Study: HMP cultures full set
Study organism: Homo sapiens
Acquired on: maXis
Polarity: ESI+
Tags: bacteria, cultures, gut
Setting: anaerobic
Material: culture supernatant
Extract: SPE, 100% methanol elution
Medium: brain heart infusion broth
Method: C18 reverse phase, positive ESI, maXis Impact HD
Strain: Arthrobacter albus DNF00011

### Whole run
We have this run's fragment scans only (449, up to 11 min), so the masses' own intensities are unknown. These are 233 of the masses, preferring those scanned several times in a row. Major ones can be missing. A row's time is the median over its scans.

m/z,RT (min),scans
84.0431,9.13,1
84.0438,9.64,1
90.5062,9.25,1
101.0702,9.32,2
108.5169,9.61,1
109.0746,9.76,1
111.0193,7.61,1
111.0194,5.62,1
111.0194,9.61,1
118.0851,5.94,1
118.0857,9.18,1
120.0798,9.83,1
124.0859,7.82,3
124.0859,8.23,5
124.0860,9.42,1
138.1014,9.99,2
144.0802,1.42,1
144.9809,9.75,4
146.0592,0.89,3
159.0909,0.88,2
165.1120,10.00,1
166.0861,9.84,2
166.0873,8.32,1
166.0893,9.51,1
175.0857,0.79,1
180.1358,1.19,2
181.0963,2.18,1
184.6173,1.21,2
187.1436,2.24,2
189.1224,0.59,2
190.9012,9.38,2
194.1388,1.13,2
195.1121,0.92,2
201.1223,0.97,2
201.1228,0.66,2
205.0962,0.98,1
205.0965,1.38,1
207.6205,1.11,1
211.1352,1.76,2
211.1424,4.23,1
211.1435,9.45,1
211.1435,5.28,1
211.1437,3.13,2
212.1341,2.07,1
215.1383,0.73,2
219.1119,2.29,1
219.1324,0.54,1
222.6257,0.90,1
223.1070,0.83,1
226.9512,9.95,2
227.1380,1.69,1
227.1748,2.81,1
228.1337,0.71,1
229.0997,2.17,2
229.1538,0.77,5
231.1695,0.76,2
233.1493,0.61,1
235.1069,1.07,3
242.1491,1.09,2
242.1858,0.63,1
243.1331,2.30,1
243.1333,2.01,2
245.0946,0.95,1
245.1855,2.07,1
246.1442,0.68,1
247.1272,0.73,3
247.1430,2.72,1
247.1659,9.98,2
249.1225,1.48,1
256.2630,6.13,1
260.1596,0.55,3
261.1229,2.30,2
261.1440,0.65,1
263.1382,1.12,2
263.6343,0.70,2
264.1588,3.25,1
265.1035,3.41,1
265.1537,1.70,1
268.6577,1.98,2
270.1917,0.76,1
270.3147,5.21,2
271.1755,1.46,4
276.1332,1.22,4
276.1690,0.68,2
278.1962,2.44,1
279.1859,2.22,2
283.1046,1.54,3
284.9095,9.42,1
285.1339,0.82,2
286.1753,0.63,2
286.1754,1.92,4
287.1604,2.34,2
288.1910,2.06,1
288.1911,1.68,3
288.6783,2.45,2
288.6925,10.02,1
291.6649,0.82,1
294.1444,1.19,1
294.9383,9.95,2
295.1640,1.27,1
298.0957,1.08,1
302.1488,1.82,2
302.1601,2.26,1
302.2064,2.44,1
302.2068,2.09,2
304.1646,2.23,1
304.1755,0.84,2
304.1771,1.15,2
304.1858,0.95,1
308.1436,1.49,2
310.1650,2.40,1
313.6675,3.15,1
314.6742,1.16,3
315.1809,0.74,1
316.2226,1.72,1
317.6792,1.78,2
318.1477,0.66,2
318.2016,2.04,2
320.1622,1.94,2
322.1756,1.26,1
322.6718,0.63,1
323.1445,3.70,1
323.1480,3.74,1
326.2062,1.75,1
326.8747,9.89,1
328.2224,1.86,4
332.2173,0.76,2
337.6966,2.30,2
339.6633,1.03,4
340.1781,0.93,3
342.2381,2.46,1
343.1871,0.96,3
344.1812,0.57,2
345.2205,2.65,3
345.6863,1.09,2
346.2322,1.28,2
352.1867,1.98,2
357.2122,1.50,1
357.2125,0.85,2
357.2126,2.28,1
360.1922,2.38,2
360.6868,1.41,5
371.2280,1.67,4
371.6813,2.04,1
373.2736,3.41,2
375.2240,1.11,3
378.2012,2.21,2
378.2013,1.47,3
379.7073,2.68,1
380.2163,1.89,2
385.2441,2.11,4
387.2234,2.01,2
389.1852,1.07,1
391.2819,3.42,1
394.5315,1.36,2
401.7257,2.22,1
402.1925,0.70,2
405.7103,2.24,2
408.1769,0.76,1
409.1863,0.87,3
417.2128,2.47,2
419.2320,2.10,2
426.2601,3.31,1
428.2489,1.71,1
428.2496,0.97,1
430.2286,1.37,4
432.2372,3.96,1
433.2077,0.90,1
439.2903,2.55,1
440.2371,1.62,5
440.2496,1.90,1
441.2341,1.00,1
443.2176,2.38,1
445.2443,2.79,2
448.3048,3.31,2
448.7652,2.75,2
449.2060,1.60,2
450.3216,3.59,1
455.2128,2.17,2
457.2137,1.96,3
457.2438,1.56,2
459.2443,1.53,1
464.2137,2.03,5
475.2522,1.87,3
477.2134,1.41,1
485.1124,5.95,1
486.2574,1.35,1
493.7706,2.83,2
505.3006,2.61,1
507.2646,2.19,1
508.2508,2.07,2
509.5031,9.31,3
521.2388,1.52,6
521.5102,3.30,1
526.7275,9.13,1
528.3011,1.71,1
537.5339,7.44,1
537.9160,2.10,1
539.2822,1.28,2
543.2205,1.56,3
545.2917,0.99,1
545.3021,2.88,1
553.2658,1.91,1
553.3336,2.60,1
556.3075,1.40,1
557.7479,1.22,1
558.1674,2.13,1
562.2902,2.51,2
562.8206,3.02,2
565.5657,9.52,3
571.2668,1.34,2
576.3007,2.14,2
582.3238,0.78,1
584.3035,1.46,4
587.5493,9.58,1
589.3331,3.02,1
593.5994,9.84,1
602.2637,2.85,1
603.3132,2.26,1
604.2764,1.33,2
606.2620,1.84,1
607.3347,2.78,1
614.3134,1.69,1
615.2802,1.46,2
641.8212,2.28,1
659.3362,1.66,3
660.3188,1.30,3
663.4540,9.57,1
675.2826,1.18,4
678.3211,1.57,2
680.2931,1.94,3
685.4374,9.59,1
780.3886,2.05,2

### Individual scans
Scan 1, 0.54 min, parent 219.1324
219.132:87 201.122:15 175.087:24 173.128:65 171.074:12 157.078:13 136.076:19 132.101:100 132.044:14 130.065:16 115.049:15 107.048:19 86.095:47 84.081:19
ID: [M+H]+ of C9H18N2O4; a weak lead is Serylleucine, CC(C)CC(NC(=O)C(N)CO)C(=O)O or something close to it. Confidence 0.56. Class: Carboxylic acids and derivatives.
Fragment ions: 219.132: precursor | 201.122: C9H17N2O3+ (loss of H2O) | 173.128: C8H17N2O2+ (loss of CH2O2) | 136.076: C8H10NO+ | 132.101: C6H14NO2+ (loss of C3H5NO2) | 130.065: C9H8N+ | 115.049: C4H7N2O2+ (loss of C5H12O2) | 107.048: C7H7O+ | 84.081: C5H10N+ (loss of C4H9NO4)

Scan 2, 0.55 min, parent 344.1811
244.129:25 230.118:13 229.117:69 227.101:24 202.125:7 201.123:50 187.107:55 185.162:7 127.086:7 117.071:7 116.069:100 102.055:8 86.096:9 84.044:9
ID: [M+H]+ of C15H25N3O6; a weak lead is Val-Glu-Pro, CC(C)C(N)C(=O)NC(CCC(=O)O)C(=O)N1CCCC1C(=O)O or something close to it. Confidence 0.61.
Fragment ions: 244.129: C10H18N3O4+ (loss of C5H8O2) | 229.117: C10H17N2O4+ (loss of C5H9NO2) | 227.101: C10H15N2O4+ (loss of C5H11NO2) | 201.123: C9H17N2O3+ (loss of C6H9NO3) | 187.107: C8H15N2O3+ (loss of C7H11NO3) | 127.086: C6H11N2O+ | 116.069: C5H10NO2+ | 102.055: C4H8NO2+ | 86.096: C5H12N+ | 84.044: C4H6NO+

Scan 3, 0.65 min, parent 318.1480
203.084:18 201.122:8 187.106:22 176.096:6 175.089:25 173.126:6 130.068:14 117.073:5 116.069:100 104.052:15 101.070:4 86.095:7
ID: [M+H]+ of C13H23N3O4S; a weak lead is Met-Ala-Pro, CSCCC(N)C(=O)NC(C)C(=O)N1CCCC1C(=O)O or something close to it. Confidence 0.62.
Fragment ions: 203.084: C8H15N2O2S+ (loss of C5H9NO2) | 201.122: C9H17N2O3+ (loss of C4H7NOS) | 175.089: C7H15N2OS+ (loss of C6H9NO3) | 130.068: C6H12NS+ (loss of C7H12N2O4) | 116.069: C5H10NO2+ | 104.052: C4H10NS+ | 101.070: C4H9N2O+ | 86.095: C5H12N+

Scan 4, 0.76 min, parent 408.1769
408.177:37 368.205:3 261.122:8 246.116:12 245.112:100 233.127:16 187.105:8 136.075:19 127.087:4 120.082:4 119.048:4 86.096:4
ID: Likely Tyr-Pro-Glu, NC(Cc1ccc(O)cc1)C(=O)N1CCCC1C(=O)NC(CCC(=O)O)C(=O)O or a close isomer (C19H25N3O7, [M+H]+). Confidence 0.73. Class: Polypeptides.
Fragment ions: 408.177: precursor | 261.122: C14H17N2O3+ (loss of C5H9NO4) | 245.112: C10H17N2O5+ (loss of C9H9NO2) | 233.127: C13H17N2O2+ (loss of C6H9NO5) | 136.075: C8H10NO+

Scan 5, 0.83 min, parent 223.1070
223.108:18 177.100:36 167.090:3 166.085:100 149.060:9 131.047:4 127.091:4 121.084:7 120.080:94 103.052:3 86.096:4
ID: [M+H]+, C11H14N2O3, NCC(=O)NC(Cc1ccccc1)C(=O)O, Glycyl-L-phenylalanine [level 2]. Class: Carboxylic acids and derivatives.
Fragment ions: 223.108: precursor | 166.085: C9H12NO2+ (loss of C2H3NO) | 149.060: C9H9O2+ (loss of C2H6N2O)

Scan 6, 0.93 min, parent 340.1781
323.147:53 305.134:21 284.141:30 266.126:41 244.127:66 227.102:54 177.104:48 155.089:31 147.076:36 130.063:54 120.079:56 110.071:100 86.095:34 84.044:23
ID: Tentatively Alogliptin, Cn1c(=O)cc(N2CCCC(N)C2)n(Cc2ccccc2C#N)c1=O (C18H21N5O2, [M+H]+). Confidence 0.58.
Fragment ions: 323.147: C18H19N4O2+ (loss of NH3) | 284.141: C16H18N3O2+ (loss of C2H4N2) | 110.071: C5H8N3+ | 86.095: C5H12N+ | 84.044: C4H6NO+
Structure candidates for C18H21N5O2 [M+H]+, most likely first: 0.58 Alogliptin, Cn1c(=O)cc(N2CCCC(N)C2)n(Cc2ccccc2C#N)c1=O | 0.42 something else

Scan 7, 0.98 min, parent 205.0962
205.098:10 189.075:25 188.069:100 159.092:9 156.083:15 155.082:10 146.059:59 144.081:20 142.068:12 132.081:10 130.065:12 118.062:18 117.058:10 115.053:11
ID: Tentative: Tryptophan (C11H12N2O2, [M+H]+), NC(Cc1c[nH]c2ccccc12)C(=O)O, or a close isomer. Alternative with the same formula: O=C(O)CNCc1c[nH]c2ccccc12. (Organoheterocyclic compounds > Indoles and derivatives).
Fragment ions: 205.098: precursor | 188.069: C11H10NO2+ (loss of NH3) | 159.092: C10H11N2+ (loss of CH2O2) | 146.059: C9H8NO+ (loss of C2H5NO) | 144.081: C10H10N+ (loss of CH3NO2) | 132.081: C9H10N+ (loss of C2H3NO2) | 130.065: C9H8N+ (loss of C2H5NO2) | 117.058: C8H7N+• | 115.053: C9H7+ (loss of C2H6N2O2)

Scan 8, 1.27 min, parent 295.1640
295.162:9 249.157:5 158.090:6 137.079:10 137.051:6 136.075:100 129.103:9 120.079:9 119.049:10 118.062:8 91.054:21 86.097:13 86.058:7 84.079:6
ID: Likely H-Tyr-Leu-OH, CC(C)CC(NC(=O)C(N)Cc1ccc(O)cc1)C(=O)O or a close isomer (C15H22N2O4, [M+H]+). Confidence 0.74.
Fragment ions: 295.162: precursor | 136.075: C8H10NO+ (loss of C7H13NO3) | 129.103: C6H13N2O+ (loss of C9H10O3) | 119.049: C8H7O+ (loss of C7H16N2O3) | 91.054: C7H7+ | 86.097: C5H12N+ | 84.079: C5H10N+
Structure candidates for C15H22N2O4 [M+H]+, most likely first: 0.22 H-Tyr-Leu-OH, CC(C)CC(NC(=O)C(N)Cc1ccc(O)cc1)C(=O)O | 0.08 H-Tyr-Ile-OH, CCC(C)C(NC(=O)C(N)Cc1ccc(O)cc1)C(=O)O | 0.70 something else

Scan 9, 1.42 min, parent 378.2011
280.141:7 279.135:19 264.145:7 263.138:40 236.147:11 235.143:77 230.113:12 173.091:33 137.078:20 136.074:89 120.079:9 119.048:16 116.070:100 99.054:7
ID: [M+H]+ of C19H27N3O5; a weak lead is Tyr-Val-Pro, CC(C)C(NC(=O)C(N)Cc1ccc(O)cc1)C(=O)N1CCCC1C(=O)O or something close to it. Confidence 0.66. Class: Carboxylic acids and derivatives.
Fragment ions: 279.135: C14H19N2O4+ (loss of C5H9NO) | 263.138: C14H19N2O3+ (loss of C5H9NO2) | 235.143: C13H19N2O2+ (loss of C6H9NO3) | 230.113: C9H16N3O4+ (loss of C10H12O) | 173.091: C7H13N2O3+ | 116.070: C5H10NO2+ | 99.054: C4H7N2O+

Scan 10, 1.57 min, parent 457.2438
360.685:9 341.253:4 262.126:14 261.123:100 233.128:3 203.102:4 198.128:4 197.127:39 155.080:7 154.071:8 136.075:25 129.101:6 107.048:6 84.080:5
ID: [M+H]+ of C24H32N4O5; a weak lead is Mabetailiamide, CC(C)C1NC(=O)C2CCCN2C(=O)C(Cc2ccc(O)cc2)NC(=O)C2CCCN2C1=O or something close to it. Confidence 0.58. Class: Carboxylic acids and derivatives.
Fragment ions: 261.123: C14H17N2O3+ (loss of C10H16N2O2) | 203.102: C8H15N2O4+ | 197.127: C10H17N2O2+ | 155.080: C7H11N2O2+ | 154.071: C4H12NO5+ | 136.075: C8H10NO+ | 129.101: C6H13N2O+ | 107.048: C7H7O+ | 84.080: C5H10N+

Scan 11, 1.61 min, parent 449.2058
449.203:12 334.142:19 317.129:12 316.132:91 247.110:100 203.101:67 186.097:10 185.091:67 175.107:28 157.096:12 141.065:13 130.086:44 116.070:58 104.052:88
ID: Likely CSCCC(NC(=O)C(NC(=O)C(N)C(C)O)C(C)O)C(=O)N1CCCC1C(=O)O or a close isomer (C18H32N4O7S, [M+H]+). Confidence 0.78. Class: Carboxylic acids and derivatives.
Fragment ions: 449.203: precursor | 334.142: C13H24N3O5S+ (loss of C5H9NO2) | 316.132: C13H22N3O4S+ (loss of C5H11NO3) | 247.110: C10H19N2O3S+ | 203.101: C8H15N2O4+ | 185.091: C8H13N2O3+ | 175.107: C7H15N2O3+ | 157.096: C7H13N2O2+ | 141.065: C6H9N2O2+ | 130.086: C6H12NO2+ | 116.070: C5H10NO2+ | 104.052: C4H10NS+

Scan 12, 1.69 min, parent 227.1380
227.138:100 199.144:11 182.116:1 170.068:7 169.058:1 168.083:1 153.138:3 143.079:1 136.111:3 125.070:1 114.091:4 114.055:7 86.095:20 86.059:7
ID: Tentative: cyclo(L-Leu-L-4-Hyp) (C11H18N2O3, [M+H]+), C1(=O)NC(CC(C)C)C(=O)N2CC(O)CC12, or a close isomer. Compound class: Carboxylic acids and derivatives.
Fragment ions: 227.138: precursor | 199.144: C10H19N2O2+ (loss of CO) | 182.116: C10H16NO2+ (loss of CH3NO) | 170.068: C7H10N2O3+• | 153.138: C9H17N2+ (loss of C2H2O3) | 136.111: C9H14N+ (loss of C2H5NO3) | 114.091: C6H12NO+ (loss of C5H7NO2) | 114.055: C5H8NO2+ (loss of C6H11NO) | 86.095: C5H12N+ (loss of C6H7NO3) | 86.059: C4H8NO+ (loss of C7H11NO2)

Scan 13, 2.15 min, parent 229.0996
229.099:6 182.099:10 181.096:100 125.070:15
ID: [M+H]+ of C10H16N2O2S; a weak lead is cyclo(methionylpropyl), CSCCC1NC(=O)C2CCCN2C1=O or something close to it. Confidence 0.60.
Fragment ions: 229.099: precursor | 181.096: C9H13N2O2+ (loss of CH4S) | 125.070: C6H9N2O+ (loss of C4H8OS)

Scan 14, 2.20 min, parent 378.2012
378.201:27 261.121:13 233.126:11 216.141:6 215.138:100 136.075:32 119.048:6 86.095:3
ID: Likely Tyr-Pro-Val, CC(C)C(NC(=O)C1CCCN1C(=O)C(N)Cc1ccc(O)cc1)C(=O)O or a close isomer (C19H27N3O5, [M+H]+). Confidence 0.72. Class: Carboxylic acids and derivatives.
Fragment ions: 378.201: precursor | 261.121: C14H17N2O3+ (loss of C5H11NO2) | 233.126: C13H17N2O2+ (loss of C6H11NO3) | 215.138: C10H19N2O3+ (loss of C9H9NO2) | 136.075: C8H10NO+

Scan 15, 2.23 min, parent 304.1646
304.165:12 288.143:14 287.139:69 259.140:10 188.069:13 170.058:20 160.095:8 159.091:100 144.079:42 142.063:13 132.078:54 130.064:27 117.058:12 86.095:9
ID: [M+H]+ of C16H21N3O3; a weak lead is tryptophylvaline, CC(C)C(NC(=O)C(N)Cc1c[nH]c2ccccc12)C(=O)O or something close to it. Confidence 0.56. Class: Carboxylic acids and derivatives.
Fragment ions: 304.165: precursor | 287.139: C16H19N2O3+ (loss of NH3) | 188.069: C11H10NO2+ (loss of C5H12N2O) | 170.058: C11H8NO+ (loss of C5H14N2O2) | 159.091: C10H11N2+ (loss of C6H11NO3) | 144.079: C10H10N+ (loss of C6H12N2O3) | 130.064: C9H8N+ (loss of C7H14N2O3) | 117.058: C8H7N+• | 86.095: C5H12N+

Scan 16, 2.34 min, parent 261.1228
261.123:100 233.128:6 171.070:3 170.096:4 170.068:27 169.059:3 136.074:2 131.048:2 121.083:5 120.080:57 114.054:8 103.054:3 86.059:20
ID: Level 3: C14H16N2O3 | [M+H]+ | cyclo(Phe-4-Hyp) or isomer | C1(=O)NC(Cc2ccccc2)C(=O)N2CC(O)CC12.
Fragment ions: 261.123: precursor | 233.128: C13H17N2O2+ (loss of CO) | 170.068: C7H10N2O3+• | 131.048: C9H7O+ (loss of C5H10N2O2) | 114.054: C5H8NO2+ (loss of C9H9NO) | 103.054: C8H7+ (loss of C6H10N2O3)

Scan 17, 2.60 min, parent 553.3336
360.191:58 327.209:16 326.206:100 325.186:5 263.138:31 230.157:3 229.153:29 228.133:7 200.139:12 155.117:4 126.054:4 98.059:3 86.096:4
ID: [M+H]+ of C26H44N6O7; a weak lead is CCC(C)C(NC(=O)C(N)CC(N)=O)C(=O)N1CCCC1C(=O)N1CCCC1C(=O)NC(CC(C)C)C(=O)O or something close to it. Confidence 0.52. Class: Polypeptides.
Fragment ions: 360.191: C19H26N3O4+ (loss of C7H19N3O3) | 326.206: C16H28N3O4+ | 325.186: C15H25N4O4+ | 263.138: C14H19N2O3+ | 229.153: C11H21N2O3+ | 228.133: C10H18N3O3+ | 200.139: C9H18N3O2+ | 86.096: C5H12N+
Structure candidates for C26H44N6O7 [M+H]+, most likely first: 0.36 CCC(C)C(NC(=O)C(N)CC(N)=O)C(=O)N1CCCC1C(=O)N1CCCC1C(=O)NC(CC(C)C)C(=O)O | 0.05 CCC(C)C(NC(=O)C1CCCN1C(=O)C1CCCN1C(=O)C(NC(=O)C(N)CC(N)=O)C(C)CC)C(=O)O (in silico) | 0.03 CC(C)CC(NC(=O)C1CCCN1C(=O)C1CCCN1C(=O)C(NC(=O)C(N)CCC(N)=O)C(C)C)C(=O)O (in silico) | 0.56 something else

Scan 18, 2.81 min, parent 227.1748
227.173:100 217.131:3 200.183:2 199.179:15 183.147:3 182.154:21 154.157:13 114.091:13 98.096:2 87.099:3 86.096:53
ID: [M+H]+ of C12H22N2O2; a weak lead is Cyclo(L-leucyl-leucyl), CC(C)CC1NC(=O)C(CC(C)C)NC1=O or something close to it. Confidence 0.50.
Fragment ions: 227.173: precursor | 199.179: C11H23N2O+ (loss of CO) | 183.147: C10H19N2O+ (loss of C2H4O) | 182.154: C11H20NO+ (loss of CH3NO) | 114.091: C6H12NO+ (loss of C6H11NO) | 98.096: C6H12N+ (loss of C6H11NO2) | 86.096: C5H12N+ (loss of C7H11NO2)

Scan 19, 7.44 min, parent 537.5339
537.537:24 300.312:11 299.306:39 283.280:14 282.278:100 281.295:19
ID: [M+H]+ of C34H68N2O2; a weak lead is N-[2-(hexadecanoylamino)ethyl]hexadecanamide, CCCCCCCCCCCCCCCC(=O)NCCNC(=O)CCCCCCCCCCCCCCC or something close to it. Confidence 0.66. Class: Fatty Acyls.
Fragment ions: 537.537: precursor | 299.306: C18H39N2O+ | 282.278: C18H36NO+ | 281.295: C18H37N2+

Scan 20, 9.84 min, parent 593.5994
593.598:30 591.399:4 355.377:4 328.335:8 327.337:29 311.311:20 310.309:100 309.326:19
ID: Likely CCCCCCCCCCCCCCCCCC(=O)NCCNC(=O)CCCCCCCCCCCCCCCCC or a close isomer (C38H76N2O2, [M+H]+). Confidence 0.73. Class: Fatty Acyls.
Fragment ions: 593.598: precursor | 327.337: C20H43N2O+ | 310.309: C20H40NO+ | 309.326: C20H41N2+

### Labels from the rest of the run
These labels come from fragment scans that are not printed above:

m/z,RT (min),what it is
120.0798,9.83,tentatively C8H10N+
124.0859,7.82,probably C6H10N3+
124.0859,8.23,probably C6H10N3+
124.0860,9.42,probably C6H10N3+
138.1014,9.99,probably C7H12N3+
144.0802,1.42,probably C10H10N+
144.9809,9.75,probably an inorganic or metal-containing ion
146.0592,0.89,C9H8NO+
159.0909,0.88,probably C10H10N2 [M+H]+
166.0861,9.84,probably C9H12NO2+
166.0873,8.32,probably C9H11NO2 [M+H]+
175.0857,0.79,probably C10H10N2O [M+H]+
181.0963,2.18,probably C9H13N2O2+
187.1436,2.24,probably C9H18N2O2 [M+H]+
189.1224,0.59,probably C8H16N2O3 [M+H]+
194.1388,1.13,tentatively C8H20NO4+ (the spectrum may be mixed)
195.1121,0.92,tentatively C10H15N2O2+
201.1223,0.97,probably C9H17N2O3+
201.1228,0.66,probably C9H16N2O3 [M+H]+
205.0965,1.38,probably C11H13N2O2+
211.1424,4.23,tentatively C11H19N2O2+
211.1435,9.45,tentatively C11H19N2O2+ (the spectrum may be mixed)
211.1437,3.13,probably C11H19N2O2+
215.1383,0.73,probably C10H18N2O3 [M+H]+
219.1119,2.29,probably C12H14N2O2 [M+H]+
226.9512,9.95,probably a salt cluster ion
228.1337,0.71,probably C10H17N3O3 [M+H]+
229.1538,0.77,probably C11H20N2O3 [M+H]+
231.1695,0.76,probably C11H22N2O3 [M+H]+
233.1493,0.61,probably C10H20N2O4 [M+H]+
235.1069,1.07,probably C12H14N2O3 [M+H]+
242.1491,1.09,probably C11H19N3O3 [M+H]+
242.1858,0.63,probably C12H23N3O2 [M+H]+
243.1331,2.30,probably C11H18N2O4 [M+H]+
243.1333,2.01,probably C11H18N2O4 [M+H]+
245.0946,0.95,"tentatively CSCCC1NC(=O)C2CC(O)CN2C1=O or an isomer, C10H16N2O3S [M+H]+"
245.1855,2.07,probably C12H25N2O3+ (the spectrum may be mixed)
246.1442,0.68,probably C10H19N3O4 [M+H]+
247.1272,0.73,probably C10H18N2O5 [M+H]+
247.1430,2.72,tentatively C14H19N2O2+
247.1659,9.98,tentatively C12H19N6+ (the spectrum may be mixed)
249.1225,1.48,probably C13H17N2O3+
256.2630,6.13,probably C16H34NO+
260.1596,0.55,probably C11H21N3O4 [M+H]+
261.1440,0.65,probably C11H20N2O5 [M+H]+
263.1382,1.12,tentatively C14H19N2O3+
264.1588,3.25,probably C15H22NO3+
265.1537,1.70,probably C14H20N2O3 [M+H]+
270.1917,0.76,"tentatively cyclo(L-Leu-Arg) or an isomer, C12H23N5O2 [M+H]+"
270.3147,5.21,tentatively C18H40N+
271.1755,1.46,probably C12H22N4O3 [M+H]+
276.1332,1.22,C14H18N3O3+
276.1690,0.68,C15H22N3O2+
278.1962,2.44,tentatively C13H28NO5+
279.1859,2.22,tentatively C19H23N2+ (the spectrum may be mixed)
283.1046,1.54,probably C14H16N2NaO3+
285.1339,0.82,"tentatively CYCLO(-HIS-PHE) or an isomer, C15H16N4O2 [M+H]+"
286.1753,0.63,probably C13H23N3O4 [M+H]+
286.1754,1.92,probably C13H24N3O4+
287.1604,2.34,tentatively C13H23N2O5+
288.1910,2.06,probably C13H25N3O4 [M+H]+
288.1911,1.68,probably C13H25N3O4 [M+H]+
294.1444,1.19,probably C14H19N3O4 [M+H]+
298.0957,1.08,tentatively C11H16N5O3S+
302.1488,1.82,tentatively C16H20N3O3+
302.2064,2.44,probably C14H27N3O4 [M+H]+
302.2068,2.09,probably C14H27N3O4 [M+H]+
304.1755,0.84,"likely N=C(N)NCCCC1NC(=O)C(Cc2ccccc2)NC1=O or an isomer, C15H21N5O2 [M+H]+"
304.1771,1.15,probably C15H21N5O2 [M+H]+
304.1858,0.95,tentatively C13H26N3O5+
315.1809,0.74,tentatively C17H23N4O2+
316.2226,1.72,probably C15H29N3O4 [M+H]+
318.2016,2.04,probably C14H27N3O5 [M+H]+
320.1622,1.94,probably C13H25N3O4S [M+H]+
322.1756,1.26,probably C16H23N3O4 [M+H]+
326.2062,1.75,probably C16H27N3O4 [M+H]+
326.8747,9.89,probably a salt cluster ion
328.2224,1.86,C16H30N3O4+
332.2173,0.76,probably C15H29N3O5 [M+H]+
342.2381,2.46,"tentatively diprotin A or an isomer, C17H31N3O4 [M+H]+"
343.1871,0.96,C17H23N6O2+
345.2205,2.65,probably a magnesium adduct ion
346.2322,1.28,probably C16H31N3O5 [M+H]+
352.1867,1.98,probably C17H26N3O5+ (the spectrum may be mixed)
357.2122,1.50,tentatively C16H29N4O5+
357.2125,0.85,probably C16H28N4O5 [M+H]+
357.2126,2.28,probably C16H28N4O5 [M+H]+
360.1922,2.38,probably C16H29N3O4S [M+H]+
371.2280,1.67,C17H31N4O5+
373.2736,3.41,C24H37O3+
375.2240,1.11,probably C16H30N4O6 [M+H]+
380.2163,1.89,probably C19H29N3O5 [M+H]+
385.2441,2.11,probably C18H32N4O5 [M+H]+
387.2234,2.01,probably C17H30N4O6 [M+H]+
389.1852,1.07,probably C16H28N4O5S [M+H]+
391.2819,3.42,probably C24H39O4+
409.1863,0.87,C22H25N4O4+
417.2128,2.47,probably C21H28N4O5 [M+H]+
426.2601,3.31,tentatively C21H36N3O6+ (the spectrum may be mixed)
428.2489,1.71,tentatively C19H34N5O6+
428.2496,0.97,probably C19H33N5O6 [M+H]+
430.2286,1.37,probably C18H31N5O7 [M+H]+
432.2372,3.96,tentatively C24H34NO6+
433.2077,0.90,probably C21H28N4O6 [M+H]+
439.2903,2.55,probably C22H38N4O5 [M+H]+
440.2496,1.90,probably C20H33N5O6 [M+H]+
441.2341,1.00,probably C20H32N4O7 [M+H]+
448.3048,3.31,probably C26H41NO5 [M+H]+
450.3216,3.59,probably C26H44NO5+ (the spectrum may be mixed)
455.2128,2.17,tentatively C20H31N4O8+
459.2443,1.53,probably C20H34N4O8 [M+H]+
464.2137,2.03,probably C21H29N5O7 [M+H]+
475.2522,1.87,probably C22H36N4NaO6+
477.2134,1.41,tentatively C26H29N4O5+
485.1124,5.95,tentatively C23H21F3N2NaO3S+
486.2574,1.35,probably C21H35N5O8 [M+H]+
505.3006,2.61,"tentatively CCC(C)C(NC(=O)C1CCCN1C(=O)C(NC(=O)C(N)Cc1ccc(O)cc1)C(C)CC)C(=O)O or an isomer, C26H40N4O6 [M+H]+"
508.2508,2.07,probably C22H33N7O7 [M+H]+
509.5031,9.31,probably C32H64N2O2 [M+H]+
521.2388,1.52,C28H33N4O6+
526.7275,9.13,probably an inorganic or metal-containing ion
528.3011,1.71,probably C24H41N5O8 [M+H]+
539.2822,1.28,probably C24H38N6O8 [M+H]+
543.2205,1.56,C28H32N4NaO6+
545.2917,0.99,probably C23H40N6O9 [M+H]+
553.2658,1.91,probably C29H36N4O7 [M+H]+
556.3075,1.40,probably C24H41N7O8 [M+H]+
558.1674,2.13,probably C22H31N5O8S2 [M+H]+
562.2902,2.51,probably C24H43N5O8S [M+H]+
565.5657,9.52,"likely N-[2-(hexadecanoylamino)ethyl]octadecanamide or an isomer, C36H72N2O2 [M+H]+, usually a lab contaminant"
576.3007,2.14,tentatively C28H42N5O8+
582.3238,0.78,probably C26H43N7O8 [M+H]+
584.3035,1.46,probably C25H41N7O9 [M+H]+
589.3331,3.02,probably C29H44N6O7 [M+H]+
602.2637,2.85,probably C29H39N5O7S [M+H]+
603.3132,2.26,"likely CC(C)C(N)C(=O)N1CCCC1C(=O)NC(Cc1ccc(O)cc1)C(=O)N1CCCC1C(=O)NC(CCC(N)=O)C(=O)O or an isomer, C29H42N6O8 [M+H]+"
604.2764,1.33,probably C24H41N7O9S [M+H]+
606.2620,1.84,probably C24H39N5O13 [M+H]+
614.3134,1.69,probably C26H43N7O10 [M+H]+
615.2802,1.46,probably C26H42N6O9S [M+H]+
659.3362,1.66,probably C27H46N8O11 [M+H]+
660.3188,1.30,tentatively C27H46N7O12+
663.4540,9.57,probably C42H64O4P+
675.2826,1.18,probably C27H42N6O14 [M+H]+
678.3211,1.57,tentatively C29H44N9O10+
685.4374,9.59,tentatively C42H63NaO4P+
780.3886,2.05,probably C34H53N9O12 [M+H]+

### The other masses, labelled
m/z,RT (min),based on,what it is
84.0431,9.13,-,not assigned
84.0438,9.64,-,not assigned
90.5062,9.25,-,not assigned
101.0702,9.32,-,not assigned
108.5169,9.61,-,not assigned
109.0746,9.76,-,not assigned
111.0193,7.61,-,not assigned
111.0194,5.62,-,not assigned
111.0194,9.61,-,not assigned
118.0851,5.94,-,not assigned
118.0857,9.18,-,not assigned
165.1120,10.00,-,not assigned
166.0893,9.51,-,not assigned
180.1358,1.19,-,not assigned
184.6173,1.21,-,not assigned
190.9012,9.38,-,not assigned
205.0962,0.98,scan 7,"tentatively Tryptophan or an isomer, C11H12N2O2 [M+H]+"
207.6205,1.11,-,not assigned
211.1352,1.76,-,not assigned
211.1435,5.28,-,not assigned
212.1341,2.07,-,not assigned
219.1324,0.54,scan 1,"tentatively Serylleucine or an isomer, C9H18N2O4 [M+H]+"
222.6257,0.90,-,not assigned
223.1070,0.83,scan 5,"putatively Glycyl-L-phenylalanine, C11H14N2O3 [M+H]+"
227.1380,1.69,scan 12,"tentatively cyclo(L-Leu-L-4-Hyp) or an isomer, C11H18N2O3 [M+H]+"
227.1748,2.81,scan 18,"tentatively Cyclo(L-leucyl-leucyl) or an isomer, C12H22N2O2 [M+H]+"
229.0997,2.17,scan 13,"tentatively cyclo(methionylpropyl) or an isomer, C10H16N2O2S [M+H]+"
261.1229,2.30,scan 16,"tentatively cyclo(Phe-4-Hyp) or an isomer, C14H16N2O3 [M+H]+"
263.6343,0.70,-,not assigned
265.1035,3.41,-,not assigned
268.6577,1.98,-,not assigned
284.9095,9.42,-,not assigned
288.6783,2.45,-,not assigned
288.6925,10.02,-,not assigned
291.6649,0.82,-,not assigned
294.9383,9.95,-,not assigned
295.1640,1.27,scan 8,"likely H-Tyr-Leu-OH or an isomer, C15H22N2O4 [M+H]+"
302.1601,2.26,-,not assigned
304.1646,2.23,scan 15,"tentatively tryptophylvaline or an isomer, C16H21N3O3 [M+H]+"
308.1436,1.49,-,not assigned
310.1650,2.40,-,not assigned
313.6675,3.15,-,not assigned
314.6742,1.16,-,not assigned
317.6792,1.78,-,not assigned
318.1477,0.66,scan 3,"tentatively Met-Ala-Pro or an isomer, C13H23N3O4S [M+H]+"
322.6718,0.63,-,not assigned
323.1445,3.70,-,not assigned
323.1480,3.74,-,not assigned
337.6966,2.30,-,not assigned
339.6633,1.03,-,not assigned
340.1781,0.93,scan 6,"tentatively Alogliptin, C18H21N5O2 [M+H]+"
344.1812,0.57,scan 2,"tentatively Val-Glu-Pro or an isomer, C15H25N3O6 [M+H]+"
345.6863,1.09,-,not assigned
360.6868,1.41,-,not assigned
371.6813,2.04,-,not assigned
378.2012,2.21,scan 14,"likely Tyr-Pro-Val or an isomer, C19H27N3O5 [M+H]+"
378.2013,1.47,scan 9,"tentatively Tyr-Val-Pro or an isomer, C19H27N3O5 [M+H]+"
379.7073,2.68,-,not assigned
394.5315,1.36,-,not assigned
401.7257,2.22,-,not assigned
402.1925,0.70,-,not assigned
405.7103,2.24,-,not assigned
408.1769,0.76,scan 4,"likely Tyr-Pro-Glu or an isomer, C19H25N3O7 [M+H]+"
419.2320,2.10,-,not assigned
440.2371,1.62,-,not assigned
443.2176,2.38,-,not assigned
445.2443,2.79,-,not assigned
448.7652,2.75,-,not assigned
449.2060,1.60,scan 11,"likely CSCCC(NC(=O)C(NC(=O)C(N)C(C)O)C(C)O)C(=O)N1CCCC1C(=O)O or an isomer, C18H32N4O7S [M+H]+"
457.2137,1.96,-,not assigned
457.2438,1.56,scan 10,"tentatively Mabetailiamide or an isomer, C24H32N4O5 [M+H]+"
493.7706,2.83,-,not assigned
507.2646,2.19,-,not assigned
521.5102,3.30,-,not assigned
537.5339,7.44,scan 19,"tentatively N-[2-(hexadecanoylamino)ethyl]hexadecanamide or an isomer, C34H68N2O2 [M+H]+, usually a lab contaminant"
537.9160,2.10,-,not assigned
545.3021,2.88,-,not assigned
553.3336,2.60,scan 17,"tentatively CCC(C)C(NC(=O)C(N)CC(N)=O)C(=O)N1CCCC1C(=O)N1CCCC1C(=O)NC(CC(C)C)C(=O)O or an isomer, C26H44N6O7 [M+H]+"
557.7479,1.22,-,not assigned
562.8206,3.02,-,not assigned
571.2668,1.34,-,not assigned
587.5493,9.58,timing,"probably [M+Na]+ of the molecule that gives 565.5657 (likely N-[2-(hexadecanoylamino)ethyl]octadecanamide or an isomer), usually a lab contaminant"
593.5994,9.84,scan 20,"likely CCCCCCCCCCCCCCCCCC(=O)NCCNC(=O)CCCCCCCCCCCCCCCCC or an isomer, C38H76N2O2 [M+H]+, usually a lab contaminant"
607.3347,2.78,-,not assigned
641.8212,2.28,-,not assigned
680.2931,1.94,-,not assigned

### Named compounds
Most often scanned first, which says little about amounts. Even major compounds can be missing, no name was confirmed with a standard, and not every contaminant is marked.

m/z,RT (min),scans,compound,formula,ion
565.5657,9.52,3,"likely N-[2-(hexadecanoylamino)ethyl]octadecanamide or an isomer, usually a lab contaminant",C36H72N2O2,[M+H]+
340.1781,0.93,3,tentatively Alogliptin,C18H21N5O2,[M+H]+
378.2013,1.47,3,tentatively Tyr-Val-Pro or an isomer,C19H27N3O5,[M+H]+
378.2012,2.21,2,likely Tyr-Pro-Val or an isomer,C19H27N3O5,[M+H]+
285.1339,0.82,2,tentatively CYCLO(-HIS-PHE) or an isomer,C15H16N4O2,[M+H]+
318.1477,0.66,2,tentatively Met-Ala-Pro or an isomer,C13H23N3O4S,[M+H]+
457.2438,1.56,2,tentatively Mabetailiamide or an isomer,C24H32N4O5,[M+H]+
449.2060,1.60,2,likely CSCCC(NC(=O)C(NC(=O)C(N)C(C)O)C(C)O)C(=O)N1CCCC1C(=O)O or an isomer,C18H32N4O7S,[M+H]+
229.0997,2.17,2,tentatively cyclo(methionylpropyl) or an isomer,C10H16N2O2S,[M+H]+
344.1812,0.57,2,tentatively Val-Glu-Pro or an isomer,C15H25N3O6,[M+H]+
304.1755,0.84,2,likely N=C(N)NCCCC1NC(=O)C(Cc2ccccc2)NC1=O or an isomer,C15H21N5O2,[M+H]+
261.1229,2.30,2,tentatively cyclo(Phe-4-Hyp) or an isomer,C14H16N2O3,[M+H]+
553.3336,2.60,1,tentatively CCC(C)C(NC(=O)C(N)CC(N)=O)C(=O)N1CCCC1C(=O)N1CCCC1C(=O)NC(CC(C)C)C(=O)O or an isomer,C26H44N6O7,[M+H]+
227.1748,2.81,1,tentatively Cyclo(L-leucyl-leucyl) or an isomer,C12H22N2O2,[M+H]+
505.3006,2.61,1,tentatively CCC(C)C(NC(=O)C1CCCN1C(=O)C(NC(=O)C(N)Cc1ccc(O)cc1)C(C)CC)C(=O)O or an isomer,C26H40N4O6,[M+H]+
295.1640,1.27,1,likely H-Tyr-Leu-OH or an isomer,C15H22N2O4,[M+H]+
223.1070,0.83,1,putatively Glycyl-L-phenylalanine,C11H14N2O3,[M+H]+
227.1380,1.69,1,tentatively cyclo(L-Leu-L-4-Hyp) or an isomer,C11H18N2O3,[M+H]+
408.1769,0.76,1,likely Tyr-Pro-Glu or an isomer,C19H25N3O7,[M+H]+
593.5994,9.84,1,"likely CCCCCCCCCCCCCCCCCC(=O)NCCNC(=O)CCCCCCCCCCCCCCCCC or an isomer, usually a lab contaminant",C38H76N2O2,[M+H]+
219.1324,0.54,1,tentatively Serylleucine or an isomer,C9H18N2O4,[M+H]+
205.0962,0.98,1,tentatively Tryptophan or an isomer,C11H12N2O2,[M+H]+
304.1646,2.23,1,tentatively tryptophylvaline or an isomer,C16H21N3O3,[M+H]+
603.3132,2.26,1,likely CC(C)C(N)C(=O)N1CCCC1C(=O)NC(Cc1ccc(O)cc1)C(=O)N1CCCC1C(=O)NC(CCC(N)=O)C(=O)O or an isomer,C29H42N6O8,[M+H]+
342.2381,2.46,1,tentatively diprotin A or an isomer,C17H31N3O4,[M+H]+
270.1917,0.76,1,tentatively cyclo(L-Leu-Arg) or an isomer,C12H23N5O2,[M+H]+
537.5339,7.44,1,"tentatively N-[2-(hexadecanoylamino)ethyl]hexadecanamide or an isomer, usually a lab contaminant",C34H68N2O2,[M+H]+
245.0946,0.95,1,tentatively CSCCC1NC(=O)C2CC(O)CN2C1=O or an isomer,C10H16N2O3S,[M+H]+